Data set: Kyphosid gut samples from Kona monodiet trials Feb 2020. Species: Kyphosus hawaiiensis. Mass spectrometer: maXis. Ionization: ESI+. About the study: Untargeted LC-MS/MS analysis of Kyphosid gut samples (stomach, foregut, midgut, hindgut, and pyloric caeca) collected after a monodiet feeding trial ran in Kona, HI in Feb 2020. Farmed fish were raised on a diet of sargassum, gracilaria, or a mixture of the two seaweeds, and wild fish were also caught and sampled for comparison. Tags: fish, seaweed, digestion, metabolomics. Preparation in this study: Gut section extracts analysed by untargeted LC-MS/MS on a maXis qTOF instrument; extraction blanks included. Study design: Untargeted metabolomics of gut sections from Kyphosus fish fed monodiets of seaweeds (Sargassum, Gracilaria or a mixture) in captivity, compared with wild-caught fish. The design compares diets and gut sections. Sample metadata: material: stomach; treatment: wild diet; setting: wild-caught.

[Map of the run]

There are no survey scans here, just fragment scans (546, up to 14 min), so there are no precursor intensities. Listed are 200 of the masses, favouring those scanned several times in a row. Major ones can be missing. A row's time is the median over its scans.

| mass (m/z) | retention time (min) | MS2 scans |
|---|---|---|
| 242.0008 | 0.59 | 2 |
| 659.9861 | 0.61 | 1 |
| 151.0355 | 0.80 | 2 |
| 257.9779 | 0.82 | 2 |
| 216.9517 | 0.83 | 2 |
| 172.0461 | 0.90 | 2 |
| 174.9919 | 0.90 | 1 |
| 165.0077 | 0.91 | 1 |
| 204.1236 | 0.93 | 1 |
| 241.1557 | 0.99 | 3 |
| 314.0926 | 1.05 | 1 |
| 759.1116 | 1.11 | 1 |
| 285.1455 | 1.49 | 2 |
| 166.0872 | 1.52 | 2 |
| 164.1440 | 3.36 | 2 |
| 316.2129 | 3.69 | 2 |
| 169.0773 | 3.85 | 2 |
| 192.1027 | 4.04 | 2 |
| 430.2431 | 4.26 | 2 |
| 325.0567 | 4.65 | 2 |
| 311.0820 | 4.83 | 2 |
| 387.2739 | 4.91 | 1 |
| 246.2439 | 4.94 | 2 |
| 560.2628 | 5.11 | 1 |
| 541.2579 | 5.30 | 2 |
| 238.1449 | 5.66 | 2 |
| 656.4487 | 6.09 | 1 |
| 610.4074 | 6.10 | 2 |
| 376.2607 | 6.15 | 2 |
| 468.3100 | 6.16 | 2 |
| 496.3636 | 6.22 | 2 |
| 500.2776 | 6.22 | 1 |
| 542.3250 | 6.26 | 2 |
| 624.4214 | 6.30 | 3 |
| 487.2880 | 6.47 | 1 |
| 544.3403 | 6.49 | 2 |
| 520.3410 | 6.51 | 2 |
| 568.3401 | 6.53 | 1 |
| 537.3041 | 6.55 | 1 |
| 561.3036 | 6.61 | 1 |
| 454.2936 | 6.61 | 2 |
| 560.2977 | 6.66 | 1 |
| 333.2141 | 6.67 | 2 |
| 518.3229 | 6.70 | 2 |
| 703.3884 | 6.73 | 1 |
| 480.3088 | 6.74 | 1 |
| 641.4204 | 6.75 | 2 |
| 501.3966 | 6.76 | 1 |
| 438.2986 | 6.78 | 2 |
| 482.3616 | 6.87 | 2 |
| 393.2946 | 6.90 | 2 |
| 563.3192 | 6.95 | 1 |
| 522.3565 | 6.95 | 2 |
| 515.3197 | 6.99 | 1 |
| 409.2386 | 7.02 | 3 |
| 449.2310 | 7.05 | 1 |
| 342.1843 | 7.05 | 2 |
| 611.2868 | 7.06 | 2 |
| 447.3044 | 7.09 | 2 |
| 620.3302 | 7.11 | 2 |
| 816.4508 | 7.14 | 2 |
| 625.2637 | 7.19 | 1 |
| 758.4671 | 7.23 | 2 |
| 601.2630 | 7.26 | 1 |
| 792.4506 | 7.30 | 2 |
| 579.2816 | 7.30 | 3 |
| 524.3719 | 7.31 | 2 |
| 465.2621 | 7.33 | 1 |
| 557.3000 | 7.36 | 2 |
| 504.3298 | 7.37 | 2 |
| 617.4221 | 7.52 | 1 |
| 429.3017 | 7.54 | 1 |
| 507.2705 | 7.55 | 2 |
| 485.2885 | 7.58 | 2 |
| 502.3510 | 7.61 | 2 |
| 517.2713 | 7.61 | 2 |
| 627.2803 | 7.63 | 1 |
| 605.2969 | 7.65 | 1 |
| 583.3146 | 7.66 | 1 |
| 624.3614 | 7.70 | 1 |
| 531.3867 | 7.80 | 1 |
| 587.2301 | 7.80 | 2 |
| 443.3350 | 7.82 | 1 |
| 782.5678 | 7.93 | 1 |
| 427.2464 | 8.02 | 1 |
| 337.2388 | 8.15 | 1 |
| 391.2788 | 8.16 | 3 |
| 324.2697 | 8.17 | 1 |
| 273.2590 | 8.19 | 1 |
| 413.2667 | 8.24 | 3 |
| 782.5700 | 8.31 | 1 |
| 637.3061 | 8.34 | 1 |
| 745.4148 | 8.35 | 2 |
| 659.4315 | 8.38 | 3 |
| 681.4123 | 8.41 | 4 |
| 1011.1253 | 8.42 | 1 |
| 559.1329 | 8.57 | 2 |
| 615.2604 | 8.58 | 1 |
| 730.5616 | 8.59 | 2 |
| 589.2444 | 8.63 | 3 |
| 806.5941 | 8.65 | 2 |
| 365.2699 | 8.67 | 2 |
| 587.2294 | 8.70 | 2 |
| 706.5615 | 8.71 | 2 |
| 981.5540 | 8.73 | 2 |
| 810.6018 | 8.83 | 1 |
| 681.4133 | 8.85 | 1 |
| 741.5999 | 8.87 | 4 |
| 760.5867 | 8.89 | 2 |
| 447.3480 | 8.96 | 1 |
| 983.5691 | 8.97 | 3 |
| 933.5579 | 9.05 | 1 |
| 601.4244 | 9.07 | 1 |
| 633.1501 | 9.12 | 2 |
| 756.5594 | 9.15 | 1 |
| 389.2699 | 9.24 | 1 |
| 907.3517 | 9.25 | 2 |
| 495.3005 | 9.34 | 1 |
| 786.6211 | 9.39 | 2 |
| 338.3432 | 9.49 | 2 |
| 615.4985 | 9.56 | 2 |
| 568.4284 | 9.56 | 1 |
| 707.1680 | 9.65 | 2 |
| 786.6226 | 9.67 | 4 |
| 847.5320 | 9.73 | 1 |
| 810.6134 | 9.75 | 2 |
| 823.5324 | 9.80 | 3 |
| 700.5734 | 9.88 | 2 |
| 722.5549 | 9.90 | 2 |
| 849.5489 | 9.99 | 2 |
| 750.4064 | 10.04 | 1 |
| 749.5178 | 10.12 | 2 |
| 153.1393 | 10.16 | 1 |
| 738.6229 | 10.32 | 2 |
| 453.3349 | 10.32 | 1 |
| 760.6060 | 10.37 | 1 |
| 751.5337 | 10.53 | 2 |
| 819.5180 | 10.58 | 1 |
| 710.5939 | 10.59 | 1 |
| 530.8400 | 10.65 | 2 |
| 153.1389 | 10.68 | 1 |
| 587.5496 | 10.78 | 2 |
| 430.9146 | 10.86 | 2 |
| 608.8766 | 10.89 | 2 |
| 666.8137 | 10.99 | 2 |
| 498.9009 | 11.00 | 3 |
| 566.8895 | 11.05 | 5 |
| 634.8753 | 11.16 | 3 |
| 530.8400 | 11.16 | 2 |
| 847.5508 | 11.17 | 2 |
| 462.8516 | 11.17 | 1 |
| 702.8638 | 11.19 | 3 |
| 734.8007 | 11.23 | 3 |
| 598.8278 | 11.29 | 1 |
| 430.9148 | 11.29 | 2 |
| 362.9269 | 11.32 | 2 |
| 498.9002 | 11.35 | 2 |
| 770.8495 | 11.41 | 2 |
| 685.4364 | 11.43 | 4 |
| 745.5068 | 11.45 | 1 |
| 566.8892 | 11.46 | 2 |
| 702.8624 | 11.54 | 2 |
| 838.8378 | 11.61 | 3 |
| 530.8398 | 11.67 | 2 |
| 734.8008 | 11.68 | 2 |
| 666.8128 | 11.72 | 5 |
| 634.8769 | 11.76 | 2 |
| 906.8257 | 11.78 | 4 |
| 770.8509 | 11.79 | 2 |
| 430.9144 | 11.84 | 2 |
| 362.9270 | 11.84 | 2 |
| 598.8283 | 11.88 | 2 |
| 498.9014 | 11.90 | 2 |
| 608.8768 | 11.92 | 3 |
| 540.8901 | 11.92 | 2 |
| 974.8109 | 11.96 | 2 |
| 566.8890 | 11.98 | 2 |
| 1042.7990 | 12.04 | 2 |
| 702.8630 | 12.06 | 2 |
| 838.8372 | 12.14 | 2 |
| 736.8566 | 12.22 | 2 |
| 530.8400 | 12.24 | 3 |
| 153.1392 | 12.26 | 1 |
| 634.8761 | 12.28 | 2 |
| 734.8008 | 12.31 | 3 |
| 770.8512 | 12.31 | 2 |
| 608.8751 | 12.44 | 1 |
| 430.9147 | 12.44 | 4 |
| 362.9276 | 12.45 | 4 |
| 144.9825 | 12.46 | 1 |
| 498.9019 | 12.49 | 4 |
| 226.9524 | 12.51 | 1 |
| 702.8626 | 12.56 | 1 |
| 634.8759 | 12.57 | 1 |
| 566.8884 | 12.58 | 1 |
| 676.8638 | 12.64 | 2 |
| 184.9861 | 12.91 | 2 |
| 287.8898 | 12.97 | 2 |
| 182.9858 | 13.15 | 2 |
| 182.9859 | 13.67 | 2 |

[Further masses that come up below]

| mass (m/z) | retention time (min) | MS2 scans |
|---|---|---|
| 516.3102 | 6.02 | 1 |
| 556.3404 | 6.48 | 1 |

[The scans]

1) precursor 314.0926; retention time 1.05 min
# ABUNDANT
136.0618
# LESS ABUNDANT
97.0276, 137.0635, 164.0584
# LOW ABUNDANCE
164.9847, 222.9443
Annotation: Likely 5'-Deoxy-5'-(methylsulfinyl)adenosine, C[S+]([O-])CC1OC(n2cnc3c(N)ncnc32)C(O)C1O (C11H15N5O4S, [M+H]+). (p = 0.70). Likely class: 5'-deoxyribonucleosides.
Peak assignments: m/z 164.0584 C8H8N2O2+•; m/z 136.0618 C5H6N5+ protonated adenine; m/z 97.0276 C5H5O2+
Structure candidates for C11H15N5O4S [M+H]+, most likely first: 5'-Deoxy-5'-(methylsulfinyl)adenosine, C[S+]([O-])CC1OC(n2cnc3c(N)ncnc32)C(O)C1O (0.70); other (0.30)

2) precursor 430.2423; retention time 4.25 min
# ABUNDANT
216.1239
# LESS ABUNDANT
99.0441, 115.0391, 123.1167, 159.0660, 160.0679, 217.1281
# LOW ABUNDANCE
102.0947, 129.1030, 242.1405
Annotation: Likely COC(=O)CCC(=O)OCCN1C(C)(C)CC(OC(=O)CCC(=O)OC)CC1(C)C (C21H35NO8, [M+H]+). (p = 0.78). Likely class: Carboxylic acids and derivatives.
Peak assignments: m/z 216.1239 C10H18NO4+; m/z 159.0660 C7H11O4+ from *CCOC(=O)CCC(=O)OC; m/z 123.1167 C9H15+; m/z 115.0391 C5H7O3+ from *C(=O)CCC(=O)OC; m/z 99.0441 C5H7O2+
Structure candidates for C21H35NO8 [M+H]+, most likely first: COC(=O)CCC(=O)OCCN1C(C)(C)CC(OC(=O)CCC(=O)OC)CC1(C)C (0.78); other (0.22)

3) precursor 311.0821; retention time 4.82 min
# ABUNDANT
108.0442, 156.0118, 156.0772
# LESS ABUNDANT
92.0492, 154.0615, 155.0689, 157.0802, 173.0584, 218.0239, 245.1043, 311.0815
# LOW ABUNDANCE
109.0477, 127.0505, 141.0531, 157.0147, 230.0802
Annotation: Likely Sulfadimethoxine, COc1cc(NS(=O)(=O)c2ccc(N)cc2)nc(OC)n1 (C12H14N4O4S, [M+H]+). (p = 0.79). Likely class: Benzene and substituted derivatives.
Peak assignments: m/z 311.0815 C12H15N4O4S+ precursor; m/z 245.1043 C12H13N4O2+ (H2O2S lost); m/z 218.0239 C6H8N3O4S+ from *S(=O)(=O)Nc1cc(OC)nc(OC)n1; m/z 156.0772 C6H10N3O2+ from *Nc1cc(OC)nc(OC)n1; m/z 156.0118 C6H6NO2S+ from *S(=O)(=O)c1ccc(N)cc1; m/z 154.0615 C6H8N3O2+ from *Nc1cc(OC)nc(OC)n1; m/z 108.0442 C6H6NO+; m/z 92.0492 C6H6N+ from *c1ccc(N)cc1
Structure candidates for C12H14N4O4S [M+H]+, most likely first: Sulfadimethoxine, COc1cc(NS(=O)(=O)c2ccc(N)cc2)nc(OC)n1 (0.79); sulphamoprine, COc1cc(OC)nc(NS(=O)(=O)c2ccc(N)cc2)n1 (0.09); Sulfadoxine, COc1ncnc(NS(=O)(=O)c2ccc(N)cc2)c1OC (0.05); other (0.07)

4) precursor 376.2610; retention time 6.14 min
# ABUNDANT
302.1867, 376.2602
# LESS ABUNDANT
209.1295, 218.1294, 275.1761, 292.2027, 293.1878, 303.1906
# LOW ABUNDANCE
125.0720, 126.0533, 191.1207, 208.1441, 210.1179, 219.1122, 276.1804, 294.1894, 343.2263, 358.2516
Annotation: Likely CC(C)(C)C(=O)Nc1cc(NC(=O)C(C)(C)C)cc(NC(=O)C(C)(C)C)c1 (C21H33N3O3, [M+H]+). (p = 0.71). Likely class: Benzene and substituted derivatives.
Peak assignments: m/z 376.2602 C21H34N3O3+ precursor; m/z 302.1867 C17H24N3O2+ (C4H10O lost); m/z 293.1878 C19H23N3+•; m/z 292.2027 C16H26N3O2+ from *Nc1cc(NC(=O)C(C)(C)C)cc(NC(=O)C(C)(C)C)c1; m/z 275.1761 C16H23N2O2+ from *c1cc(NC(=O)C(C)(C)C)cc(NC(=O)C(C)(C)C)c1; m/z 219.1122 C12H15N2O2+; m/z 218.1294 C12H16N3O+; m/z 209.1295 C11H17N2O2+; m/z 208.1441 C11H18N3O+
Structure candidates for C21H33N3O3 [M+H]+, most likely first: CC(C)(C)C(=O)Nc1cc(NC(=O)C(C)(C)C)cc(NC(=O)C(C)(C)C)c1 (0.71); other (0.29)

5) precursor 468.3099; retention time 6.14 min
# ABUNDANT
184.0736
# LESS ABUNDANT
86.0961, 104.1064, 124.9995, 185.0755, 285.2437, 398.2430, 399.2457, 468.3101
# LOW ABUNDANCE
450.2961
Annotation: Level 3: LPC 14:0 | C22H46NO7P | [M+H]+. Branching and the place of the chain on the backbone are not determined.
Peak assignments: m/z 468.3101 C22H47NO7P+ precursor; m/z 450.2961 C22H45NO6P+ (H2O lost); m/z 285.2437 C17H33O3+; m/z 184.0736 C5H15NO4P+; m/z 124.9995 C2H6O4P+; m/z 104.1064 C5H14NO+; m/z 86.0961 C5H12N+

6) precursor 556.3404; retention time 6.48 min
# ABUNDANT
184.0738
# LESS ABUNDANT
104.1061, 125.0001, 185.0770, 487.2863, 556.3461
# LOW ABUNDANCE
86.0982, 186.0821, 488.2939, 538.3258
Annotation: Level 3: LPC 21:5 | C29H50NO7P | [M+H]+.
Peak assignments: m/z 556.3461 C29H51NO7P+ precursor; m/z 487.2863 C28H42NO4P+•; m/z 184.0738 C5H15NO4P+; m/z 125.0001 C2H6O4P+; m/z 104.1061 C5H14NO+

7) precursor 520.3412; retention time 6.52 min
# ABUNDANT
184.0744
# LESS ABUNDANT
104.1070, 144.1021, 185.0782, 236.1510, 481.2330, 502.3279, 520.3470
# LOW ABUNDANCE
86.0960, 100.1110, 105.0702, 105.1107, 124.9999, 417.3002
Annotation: LPC 18:2, C26H50NO7P, [M+H]+; lysophosphatidylcholine by its class-specific fragments. The chain is known only by its carbons and double bonds.
Peak assignments: m/z 502.3279 C26H49NO6P+ (H2O lost); m/z 144.1021 C7H14NO2+; m/z 104.1070 C5H14NO+

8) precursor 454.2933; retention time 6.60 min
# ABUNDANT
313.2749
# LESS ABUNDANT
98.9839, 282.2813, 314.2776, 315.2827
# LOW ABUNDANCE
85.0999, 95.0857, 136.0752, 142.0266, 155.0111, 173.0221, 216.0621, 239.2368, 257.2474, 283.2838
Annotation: [M+H]+ of LPE 16:0, C21H44NO7P (rule-based lipid annotation). Branching and the place of the chain on the backbone are not determined.
Peak assignments: m/z 313.2749 C19H37O3+; m/z 257.2474 C16H33O2+; m/z 136.0752 C8H10NO+; m/z 98.9839 H4O4P+

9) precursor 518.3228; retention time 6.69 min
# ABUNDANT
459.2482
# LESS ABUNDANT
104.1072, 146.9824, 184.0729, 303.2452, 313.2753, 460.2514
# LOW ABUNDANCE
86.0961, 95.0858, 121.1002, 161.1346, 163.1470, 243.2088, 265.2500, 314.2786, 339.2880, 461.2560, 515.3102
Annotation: [M+Na]+ of C24H50NO7P. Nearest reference: LPC 16:0; the fit is partial. Compound class: lysophosphatidylcholine.
Peak assignments: m/z 459.2482 C21H41NaO7P+ (C3H9N lost); m/z 313.2753 C19H37O3+; m/z 146.9824 C2H5NaO4P+; m/z 121.1002 C9H13+; m/z 104.1072 C5H14NO+; m/z 95.0858 C7H11+; m/z 86.0961 C5H12N+

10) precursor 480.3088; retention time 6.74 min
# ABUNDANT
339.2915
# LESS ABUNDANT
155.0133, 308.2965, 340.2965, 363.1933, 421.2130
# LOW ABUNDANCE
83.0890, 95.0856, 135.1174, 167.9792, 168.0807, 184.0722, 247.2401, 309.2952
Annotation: Fragments are those of a lysophosphatidylethanolamine. Mass fits LPE 18:1, C23H46NO7P, as [M+H]+. The chain is known only by its carbons and double bonds.
Peak assignments: m/z 363.1933 C17H32O6P+; m/z 308.2965 C20H38NO+; m/z 168.0807 C12H10N+; m/z 135.1174 C10H15+; m/z 95.0856 C7H11+

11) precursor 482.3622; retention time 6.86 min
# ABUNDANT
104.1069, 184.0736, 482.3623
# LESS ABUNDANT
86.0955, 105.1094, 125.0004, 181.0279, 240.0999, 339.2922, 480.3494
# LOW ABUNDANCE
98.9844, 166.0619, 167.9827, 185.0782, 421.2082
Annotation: Lipid LPC O-16:0 (C24H52NO6P, [M+H]+), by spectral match. The spectrum gives chain length, not branching or attachment site. Compound class: ether lysophosphatidylcholine.
Peak assignments: m/z 482.3623 C24H53NO6P+ precursor; m/z 184.0736 C5H15NO4P+; m/z 166.0619 C5H13NO3P+; m/z 125.0004 C2H6O4P+; m/z 104.1069 C5H14NO+; m/z 98.9844 H4O4P+; m/z 86.0955 C5H12N+

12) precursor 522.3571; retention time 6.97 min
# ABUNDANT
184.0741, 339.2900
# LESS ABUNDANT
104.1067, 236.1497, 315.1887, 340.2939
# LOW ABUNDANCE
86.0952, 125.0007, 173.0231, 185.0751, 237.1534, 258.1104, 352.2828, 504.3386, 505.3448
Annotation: [M+H]+ of LPC 18:1, C26H52NO7P (rule-based lipid annotation).
Peak assignments: m/z 352.2828 C21H38NO3+; m/z 339.2900 C21H39O3+; m/z 184.0741 C5H15NO4P+; m/z 104.1067 C5H14NO+

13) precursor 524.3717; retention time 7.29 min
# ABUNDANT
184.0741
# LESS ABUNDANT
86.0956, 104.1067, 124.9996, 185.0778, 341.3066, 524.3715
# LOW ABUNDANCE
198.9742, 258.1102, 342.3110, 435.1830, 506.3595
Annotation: Fragments are those of a lysophosphatidylcholine. Mass fits LPC 18:0, C26H54NO7P, as [M+H]+.
Peak assignments: m/z 524.3715 C26H55NO7P+ precursor; m/z 341.3066 C21H41O3+; m/z 184.0741 C5H15NO4P+; m/z 124.9996 C2H6O4P+; m/z 104.1067 C5H14NO+; m/z 86.0956 C5H12N+

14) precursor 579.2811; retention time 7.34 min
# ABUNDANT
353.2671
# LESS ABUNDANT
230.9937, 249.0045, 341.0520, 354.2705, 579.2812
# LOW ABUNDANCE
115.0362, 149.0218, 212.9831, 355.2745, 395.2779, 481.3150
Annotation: Probably SQMG 16:0, C25H48O11S, as [M+Na]+. (p = 0.75)

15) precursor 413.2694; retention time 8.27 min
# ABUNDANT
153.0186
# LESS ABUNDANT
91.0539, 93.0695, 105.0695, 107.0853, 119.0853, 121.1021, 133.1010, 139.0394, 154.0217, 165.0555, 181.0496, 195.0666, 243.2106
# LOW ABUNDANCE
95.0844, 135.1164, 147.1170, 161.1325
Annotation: [M+H]+ of C26H36O4; a weak lead is Moniliferanone B, CCCCCC=CCC=CCC=CCC=CCCCC(=O)c1c(O)cc(O)cc1O or something close to it. (p = 0.52).
Peak assignments: m/z 243.2106 C18H27+; m/z 181.0496 C9H9O4+; m/z 165.0555 C9H9O3+; m/z 161.1325 C12H17+; m/z 153.0186 C7H5O4+; m/z 139.0394 C7H7O3+; m/z 135.1164 C10H15+; m/z 133.1010 C10H13+; m/z 121.1021 C9H13+; m/z 119.0853 C9H11+; m/z 107.0853 C8H11+; m/z 105.0695 C8H9+; m/z 93.0695 C7H9+; m/z 91.0539 C7H7+
Structure candidates for C26H36O4 [M+H]+, most likely first: Moniliferanone B, CCCCCC=CCC=CCC=CCC=CCCCC(=O)c1c(O)cc(O)cc1O (0.42); other (0.58)

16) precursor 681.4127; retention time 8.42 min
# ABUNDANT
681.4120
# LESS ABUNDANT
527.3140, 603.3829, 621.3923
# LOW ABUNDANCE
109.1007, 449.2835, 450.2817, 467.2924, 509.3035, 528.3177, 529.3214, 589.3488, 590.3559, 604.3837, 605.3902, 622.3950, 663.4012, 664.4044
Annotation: Likely Fucoxanthin, CC(=O)OC1CC(C)(C)C(=C=CC(C)=CC=CC(C)=CC=CC=C(C)C=CC=C(C)C(=O)CC23OC2(C)CC(O)CC3(C)C)C(C)(O)C1 (C42H58O6, [M+Na]+). (p = 0.80). Likely class: Prenol lipids.
Peak assignments: m/z 681.4120 C42H58NaO6+ precursor; m/z 663.4012 C42H56NaO5+ (H2O lost); m/z 621.3923 C40H54NaO4+ (C2H4O2 lost); m/z 109.1007 C8H13+
Structure candidates for C42H58O6 [M+Na]+, most likely first: Fucoxanthin, CC(=O)OC1CC(C)(C)C(=C=CC(C)=CC=CC(C)=CC=CC=C(C)C=CC=C(C)C(=O)CC23OC2(C)CC(O)CC3(C)C)C(C)(O)C1 (0.80); CC(=O)OC1CC(C)(C)C2(C=CC(C)=CC=CC(C)=CC=CC=C(C)C=CC=C(C)C(=O)CC34OC3(C)CC(O)CC4(C)C)OC2(C)C1 (0.03); other (0.17)

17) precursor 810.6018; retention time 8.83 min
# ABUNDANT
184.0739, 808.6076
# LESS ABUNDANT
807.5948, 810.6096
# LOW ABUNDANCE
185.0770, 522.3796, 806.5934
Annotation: Fragments are those of a phosphatidylcholine. Mass fits PC 38:4, C46H84NO8P, as [M+H]+. Only the total of carbons and double bonds is known.
Peak assignments: m/z 184.0739 C5H15NO4P+

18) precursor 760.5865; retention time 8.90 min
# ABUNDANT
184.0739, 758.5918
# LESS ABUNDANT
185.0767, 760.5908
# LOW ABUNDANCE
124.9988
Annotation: PC 34:1, C42H82NO8P, [M+H]+; phosphatidylcholine by its class-specific fragments. Only the total of carbons and double bonds is known.
Peak assignments: m/z 760.5908 C42H83NO8P+ precursor; m/z 184.0739 C5H15NO4P+

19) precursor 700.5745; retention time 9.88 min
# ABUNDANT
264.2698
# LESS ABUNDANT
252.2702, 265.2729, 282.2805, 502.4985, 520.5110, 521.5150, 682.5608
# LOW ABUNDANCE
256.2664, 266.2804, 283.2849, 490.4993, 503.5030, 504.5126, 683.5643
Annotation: hexosylceramide; HexCer 18:1;O2/16:0; C40H77NO8; [M+H]+. Double-bond positions are not determined.
Peak assignments: m/z 682.5608 C40H76NO7+ (H2O lost); m/z 520.5110 C34H66NO2+; m/z 502.4985 C34H64NO+; m/z 282.2805 C18H36NO+; m/z 264.2698 C18H34N+

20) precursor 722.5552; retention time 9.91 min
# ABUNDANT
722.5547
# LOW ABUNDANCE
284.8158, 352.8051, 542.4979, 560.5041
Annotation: Appears at about the same time as scan 19, and together they fit one molecule, C40H77NO8, as [M+H]+ there and [M+Na]+ here. A weak lead: HexCer 34:1;O2, C40H77NO8, [M+Na]+.

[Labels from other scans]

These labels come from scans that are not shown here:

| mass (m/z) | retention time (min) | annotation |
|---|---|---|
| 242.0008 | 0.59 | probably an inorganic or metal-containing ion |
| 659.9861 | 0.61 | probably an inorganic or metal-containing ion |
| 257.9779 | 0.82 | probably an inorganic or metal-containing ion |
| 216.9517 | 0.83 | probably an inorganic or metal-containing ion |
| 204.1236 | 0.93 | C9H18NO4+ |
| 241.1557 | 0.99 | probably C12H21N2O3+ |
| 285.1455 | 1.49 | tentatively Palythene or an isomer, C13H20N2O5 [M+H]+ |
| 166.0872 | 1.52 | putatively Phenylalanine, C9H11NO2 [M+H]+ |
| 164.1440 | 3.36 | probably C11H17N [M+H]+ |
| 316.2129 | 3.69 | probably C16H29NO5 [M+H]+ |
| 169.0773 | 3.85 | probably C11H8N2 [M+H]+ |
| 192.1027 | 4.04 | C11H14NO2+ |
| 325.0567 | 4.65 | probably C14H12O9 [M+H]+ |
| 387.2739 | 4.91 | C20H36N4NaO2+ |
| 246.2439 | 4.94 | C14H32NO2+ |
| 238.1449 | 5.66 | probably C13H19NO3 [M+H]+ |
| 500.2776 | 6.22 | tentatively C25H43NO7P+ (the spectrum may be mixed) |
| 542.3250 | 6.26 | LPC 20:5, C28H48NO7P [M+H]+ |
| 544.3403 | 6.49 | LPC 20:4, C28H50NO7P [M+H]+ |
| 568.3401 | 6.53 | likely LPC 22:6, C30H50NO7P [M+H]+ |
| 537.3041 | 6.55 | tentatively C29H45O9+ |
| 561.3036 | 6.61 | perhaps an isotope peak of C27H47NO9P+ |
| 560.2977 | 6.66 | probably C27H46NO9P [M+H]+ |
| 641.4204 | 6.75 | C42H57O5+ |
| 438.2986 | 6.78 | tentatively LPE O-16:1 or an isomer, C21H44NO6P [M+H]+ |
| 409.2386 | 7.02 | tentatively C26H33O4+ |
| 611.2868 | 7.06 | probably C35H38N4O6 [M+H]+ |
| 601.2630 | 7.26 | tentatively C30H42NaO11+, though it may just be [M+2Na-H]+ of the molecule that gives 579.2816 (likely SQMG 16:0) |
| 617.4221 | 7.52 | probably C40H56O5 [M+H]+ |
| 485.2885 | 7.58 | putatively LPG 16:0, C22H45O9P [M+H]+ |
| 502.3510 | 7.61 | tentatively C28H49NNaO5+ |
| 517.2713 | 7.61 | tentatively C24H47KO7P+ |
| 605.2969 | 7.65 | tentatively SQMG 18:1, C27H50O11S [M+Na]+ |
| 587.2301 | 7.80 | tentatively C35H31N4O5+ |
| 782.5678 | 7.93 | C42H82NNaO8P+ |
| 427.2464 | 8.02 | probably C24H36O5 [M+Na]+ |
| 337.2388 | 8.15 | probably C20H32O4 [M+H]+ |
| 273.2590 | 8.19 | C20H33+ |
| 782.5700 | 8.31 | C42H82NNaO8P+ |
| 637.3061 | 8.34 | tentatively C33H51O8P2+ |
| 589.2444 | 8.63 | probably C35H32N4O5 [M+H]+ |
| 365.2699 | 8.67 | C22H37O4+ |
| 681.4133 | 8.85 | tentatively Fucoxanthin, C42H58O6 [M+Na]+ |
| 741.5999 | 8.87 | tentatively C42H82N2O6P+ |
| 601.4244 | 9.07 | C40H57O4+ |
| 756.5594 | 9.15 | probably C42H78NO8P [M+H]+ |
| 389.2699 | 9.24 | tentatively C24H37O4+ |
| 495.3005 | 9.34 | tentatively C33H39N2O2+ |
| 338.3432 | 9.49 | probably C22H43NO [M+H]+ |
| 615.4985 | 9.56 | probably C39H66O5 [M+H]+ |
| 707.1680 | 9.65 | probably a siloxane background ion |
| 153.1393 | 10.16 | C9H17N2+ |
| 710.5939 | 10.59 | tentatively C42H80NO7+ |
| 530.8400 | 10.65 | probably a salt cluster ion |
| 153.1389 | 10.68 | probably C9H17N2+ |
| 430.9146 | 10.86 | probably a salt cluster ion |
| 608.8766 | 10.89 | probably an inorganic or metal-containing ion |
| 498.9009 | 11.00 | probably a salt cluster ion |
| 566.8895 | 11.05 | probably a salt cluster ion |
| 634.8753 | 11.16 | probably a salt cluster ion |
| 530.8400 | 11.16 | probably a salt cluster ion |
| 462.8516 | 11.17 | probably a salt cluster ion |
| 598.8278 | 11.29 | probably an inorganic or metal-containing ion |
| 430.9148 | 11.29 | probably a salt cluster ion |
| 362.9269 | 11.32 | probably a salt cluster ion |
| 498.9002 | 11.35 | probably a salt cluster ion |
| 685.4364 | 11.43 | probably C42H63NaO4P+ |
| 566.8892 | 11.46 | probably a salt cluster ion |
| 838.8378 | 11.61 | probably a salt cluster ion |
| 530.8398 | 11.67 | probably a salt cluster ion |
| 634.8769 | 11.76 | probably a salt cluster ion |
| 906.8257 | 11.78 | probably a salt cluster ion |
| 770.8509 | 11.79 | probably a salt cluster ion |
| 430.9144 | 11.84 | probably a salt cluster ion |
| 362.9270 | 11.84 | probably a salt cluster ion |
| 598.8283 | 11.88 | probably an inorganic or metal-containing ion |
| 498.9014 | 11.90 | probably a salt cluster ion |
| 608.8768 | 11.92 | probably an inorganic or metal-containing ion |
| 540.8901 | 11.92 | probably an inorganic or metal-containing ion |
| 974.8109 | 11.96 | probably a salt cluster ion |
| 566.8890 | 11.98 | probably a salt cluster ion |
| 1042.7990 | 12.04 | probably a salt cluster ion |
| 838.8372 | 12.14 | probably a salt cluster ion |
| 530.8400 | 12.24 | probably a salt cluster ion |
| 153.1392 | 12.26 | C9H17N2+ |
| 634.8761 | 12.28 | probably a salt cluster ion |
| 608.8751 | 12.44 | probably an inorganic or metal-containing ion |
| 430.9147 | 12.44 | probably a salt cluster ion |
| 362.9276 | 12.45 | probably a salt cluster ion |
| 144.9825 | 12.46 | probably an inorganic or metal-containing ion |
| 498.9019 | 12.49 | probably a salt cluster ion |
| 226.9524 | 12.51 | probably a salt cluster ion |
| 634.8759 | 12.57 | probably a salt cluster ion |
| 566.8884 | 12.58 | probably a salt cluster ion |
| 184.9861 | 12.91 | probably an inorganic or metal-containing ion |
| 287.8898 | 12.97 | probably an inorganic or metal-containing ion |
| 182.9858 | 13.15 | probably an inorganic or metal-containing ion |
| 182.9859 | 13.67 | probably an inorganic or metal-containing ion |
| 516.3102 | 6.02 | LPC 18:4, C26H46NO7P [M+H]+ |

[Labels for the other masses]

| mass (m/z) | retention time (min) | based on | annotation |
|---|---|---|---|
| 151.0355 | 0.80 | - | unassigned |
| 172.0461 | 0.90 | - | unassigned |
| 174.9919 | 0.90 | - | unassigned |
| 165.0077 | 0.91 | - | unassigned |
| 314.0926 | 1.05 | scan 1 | likely 5'-Deoxy-5'-(methylsulfinyl)adenosine, C11H15N5O4S [M+H]+ |
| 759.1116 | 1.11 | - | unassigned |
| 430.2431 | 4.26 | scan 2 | likely COC(=O)CCC(=O)OCCN1C(C)(C)CC(OC(=O)CCC(=O)OC)CC1(C)C, C21H35NO8 [M+H]+, usually a lab contaminant |
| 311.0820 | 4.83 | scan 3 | likely Sulfadimethoxine, C12H14N4O4S [M+H]+, often an added standard |
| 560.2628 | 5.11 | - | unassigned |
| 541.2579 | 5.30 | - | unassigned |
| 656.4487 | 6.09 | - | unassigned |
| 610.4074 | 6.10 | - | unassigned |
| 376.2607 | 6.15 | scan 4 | likely CC(C)(C)C(=O)Nc1cc(NC(=O)C(C)(C)C)cc(NC(=O)C(C)(C)C)c1, C21H33N3O3 [M+H]+, usually a lab contaminant |
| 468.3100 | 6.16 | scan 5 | LPC 14:0, C22H46NO7P [M+H]+ |
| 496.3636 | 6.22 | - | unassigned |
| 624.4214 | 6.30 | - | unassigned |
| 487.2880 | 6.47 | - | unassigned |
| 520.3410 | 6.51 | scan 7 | LPC 18:2, C26H50NO7P [M+H]+ |
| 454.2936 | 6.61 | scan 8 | LPE 16:0, C21H44NO7P [M+H]+ |
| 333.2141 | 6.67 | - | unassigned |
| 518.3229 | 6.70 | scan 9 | tentatively LPC 16:0 or an isomer, C24H50NO7P [M+Na]+ |
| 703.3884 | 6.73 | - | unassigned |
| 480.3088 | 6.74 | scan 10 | LPE 18:1, C23H46NO7P [M+H]+ |
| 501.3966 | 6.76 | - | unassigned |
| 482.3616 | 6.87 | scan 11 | putatively LPC O-16:0, C24H52NO6P [M+H]+ |
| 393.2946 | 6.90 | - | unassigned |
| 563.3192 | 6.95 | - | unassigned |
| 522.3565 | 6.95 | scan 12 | LPC 18:1, C26H52NO7P [M+H]+ |
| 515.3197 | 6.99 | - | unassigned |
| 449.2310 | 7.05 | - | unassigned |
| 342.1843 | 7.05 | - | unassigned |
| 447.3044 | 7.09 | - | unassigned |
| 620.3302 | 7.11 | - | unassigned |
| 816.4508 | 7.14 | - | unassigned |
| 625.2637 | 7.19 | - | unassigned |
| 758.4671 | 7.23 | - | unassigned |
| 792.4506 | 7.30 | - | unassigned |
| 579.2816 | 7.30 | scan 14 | likely SQMG 16:0, C25H48O11S [M+Na]+ |
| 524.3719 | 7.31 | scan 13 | LPC 18:0, C26H54NO7P [M+H]+ |
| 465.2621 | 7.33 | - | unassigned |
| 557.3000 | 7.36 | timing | probably [M+H]+ of the molecule that gives 579.2816 (likely SQMG 16:0) |
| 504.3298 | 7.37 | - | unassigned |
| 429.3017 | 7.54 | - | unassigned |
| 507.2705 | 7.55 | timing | probably [M+Na]+ of the molecule that gives 485.2885 (putatively LPG 16:0) |
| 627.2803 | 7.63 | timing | probably [M+2Na-H]+ of the molecule that gives 605.2969 (tentatively SQMG 18:1) |
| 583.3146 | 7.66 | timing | probably [M+H]+ of the molecule that gives 605.2969 (tentatively SQMG 18:1) |
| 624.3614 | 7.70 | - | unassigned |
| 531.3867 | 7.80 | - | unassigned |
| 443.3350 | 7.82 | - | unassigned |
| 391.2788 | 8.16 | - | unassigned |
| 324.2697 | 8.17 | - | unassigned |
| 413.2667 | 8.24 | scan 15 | tentatively Moniliferanone B or an isomer, C26H36O4 [M+H]+ |
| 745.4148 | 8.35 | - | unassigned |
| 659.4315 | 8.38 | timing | probably [M+H]+ of the molecule that gives 681.4123 (likely Fucoxanthin) |
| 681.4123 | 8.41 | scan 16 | likely Fucoxanthin, C42H58O6 [M+Na]+ |
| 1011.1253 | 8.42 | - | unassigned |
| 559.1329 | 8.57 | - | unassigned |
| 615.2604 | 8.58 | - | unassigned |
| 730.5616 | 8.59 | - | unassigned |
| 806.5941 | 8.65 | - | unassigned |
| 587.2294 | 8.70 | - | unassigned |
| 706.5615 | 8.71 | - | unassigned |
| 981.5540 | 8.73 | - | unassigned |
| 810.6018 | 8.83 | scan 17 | PC 38:4, C46H84NO8P [M+H]+ |
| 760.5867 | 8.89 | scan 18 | PC 34:1, C42H82NO8P [M+H]+ |
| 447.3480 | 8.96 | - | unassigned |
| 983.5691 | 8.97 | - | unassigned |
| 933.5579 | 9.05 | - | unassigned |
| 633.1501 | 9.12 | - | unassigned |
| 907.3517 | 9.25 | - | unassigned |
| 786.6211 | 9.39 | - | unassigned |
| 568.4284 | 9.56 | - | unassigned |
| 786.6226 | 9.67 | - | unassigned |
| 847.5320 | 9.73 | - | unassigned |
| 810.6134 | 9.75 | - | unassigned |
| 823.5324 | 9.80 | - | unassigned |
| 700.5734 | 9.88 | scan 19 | HexCer 18:1;O2/16:0, C40H77NO8 [M+H]+ |
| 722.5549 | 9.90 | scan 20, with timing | probably [M+Na]+ of the molecule that gives 700.5734 (HexCer 18:1;O2/16:0) |
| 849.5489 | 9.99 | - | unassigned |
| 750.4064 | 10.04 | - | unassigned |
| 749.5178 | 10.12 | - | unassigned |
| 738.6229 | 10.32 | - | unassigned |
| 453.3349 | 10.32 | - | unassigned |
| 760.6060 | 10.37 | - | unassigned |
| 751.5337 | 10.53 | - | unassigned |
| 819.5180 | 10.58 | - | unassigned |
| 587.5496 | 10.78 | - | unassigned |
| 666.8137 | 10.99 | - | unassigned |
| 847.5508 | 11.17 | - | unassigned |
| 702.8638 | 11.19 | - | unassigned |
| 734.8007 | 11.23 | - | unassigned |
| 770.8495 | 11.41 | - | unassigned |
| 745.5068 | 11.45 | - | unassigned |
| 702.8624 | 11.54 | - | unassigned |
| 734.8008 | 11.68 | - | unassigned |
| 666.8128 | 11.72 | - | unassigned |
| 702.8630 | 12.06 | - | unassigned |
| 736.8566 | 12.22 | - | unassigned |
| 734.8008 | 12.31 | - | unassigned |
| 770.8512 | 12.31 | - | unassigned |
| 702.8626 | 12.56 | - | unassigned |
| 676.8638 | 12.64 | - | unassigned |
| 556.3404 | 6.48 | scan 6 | LPC 21:5, C29H50NO7P [M+H]+ |

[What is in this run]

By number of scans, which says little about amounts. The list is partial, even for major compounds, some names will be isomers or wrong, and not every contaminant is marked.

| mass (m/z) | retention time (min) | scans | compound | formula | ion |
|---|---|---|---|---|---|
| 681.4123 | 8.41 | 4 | likely Fucoxanthin | C42H58O6 | [M+Na]+ |
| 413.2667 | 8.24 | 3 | tentatively Moniliferanone B or an isomer | C26H36O4 | [M+H]+ |
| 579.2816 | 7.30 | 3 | likely SQMG 16:0 | C25H48O11S | [M+Na]+ |
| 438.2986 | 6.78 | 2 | tentatively LPE O-16:1 or an isomer | C21H44NO6P | [M+H]+ |
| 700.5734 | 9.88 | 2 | HexCer 18:1;O2/16:0 | C40H77NO8 | [M+H]+ |
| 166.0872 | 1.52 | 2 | putatively Phenylalanine | C9H11NO2 | [M+H]+ |
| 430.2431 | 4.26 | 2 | likely COC(=O)CCC(=O)OCCN1C(C)(C)CC(OC(=O)CCC(=O)OC)CC1(C)C, usually a lab contaminant | C21H35NO8 | [M+H]+ |
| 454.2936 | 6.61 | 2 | LPE 16:0 | C21H44NO7P | [M+H]+ |
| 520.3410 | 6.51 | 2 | LPC 18:2 | C26H50NO7P | [M+H]+ |
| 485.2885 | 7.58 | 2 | putatively LPG 16:0 | C22H45O9P | [M+H]+ |
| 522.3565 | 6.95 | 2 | LPC 18:1 | C26H52NO7P | [M+H]+ |
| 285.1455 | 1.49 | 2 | tentatively Palythene or an isomer | C13H20N2O5 | [M+H]+ |
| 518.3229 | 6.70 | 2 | tentatively LPC 16:0 or an isomer | C24H50NO7P | [M+Na]+ |
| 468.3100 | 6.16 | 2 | LPC 14:0 | C22H46NO7P | [M+H]+ |
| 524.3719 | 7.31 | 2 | LPC 18:0 | C26H54NO7P | [M+H]+ |
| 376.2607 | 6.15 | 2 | likely CC(C)(C)C(=O)Nc1cc(NC(=O)C(C)(C)C)cc(NC(=O)C(C)(C)C)c1, usually a lab contaminant | C21H33N3O3 | [M+H]+ |
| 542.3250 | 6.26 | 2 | LPC 20:5 | C28H48NO7P | [M+H]+ |
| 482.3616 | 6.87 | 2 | putatively LPC O-16:0 | C24H52NO6P | [M+H]+ |
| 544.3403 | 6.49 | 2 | LPC 20:4 | C28H50NO7P | [M+H]+ |
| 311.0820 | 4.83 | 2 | likely Sulfadimethoxine, often an added standard | C12H14N4O4S | [M+H]+ |
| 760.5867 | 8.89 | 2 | PC 34:1 | C42H82NO8P | [M+H]+ |
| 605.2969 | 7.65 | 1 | tentatively SQMG 18:1 | C27H50O11S | [M+Na]+ |
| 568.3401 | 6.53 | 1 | likely LPC 22:6 | C30H50NO7P | [M+H]+ |
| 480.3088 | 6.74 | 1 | LPE 18:1 | C23H46NO7P | [M+H]+ |
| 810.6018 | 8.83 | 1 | PC 38:4 | C46H84NO8P | [M+H]+ |
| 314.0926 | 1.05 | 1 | likely 5'-Deoxy-5'-(methylsulfinyl)adenosine | C11H15N5O4S | [M+H]+ |
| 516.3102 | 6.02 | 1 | LPC 18:4 | C26H46NO7P | [M+H]+ |
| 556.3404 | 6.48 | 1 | LPC 21:5 | C29H50NO7P | [M+H]+ |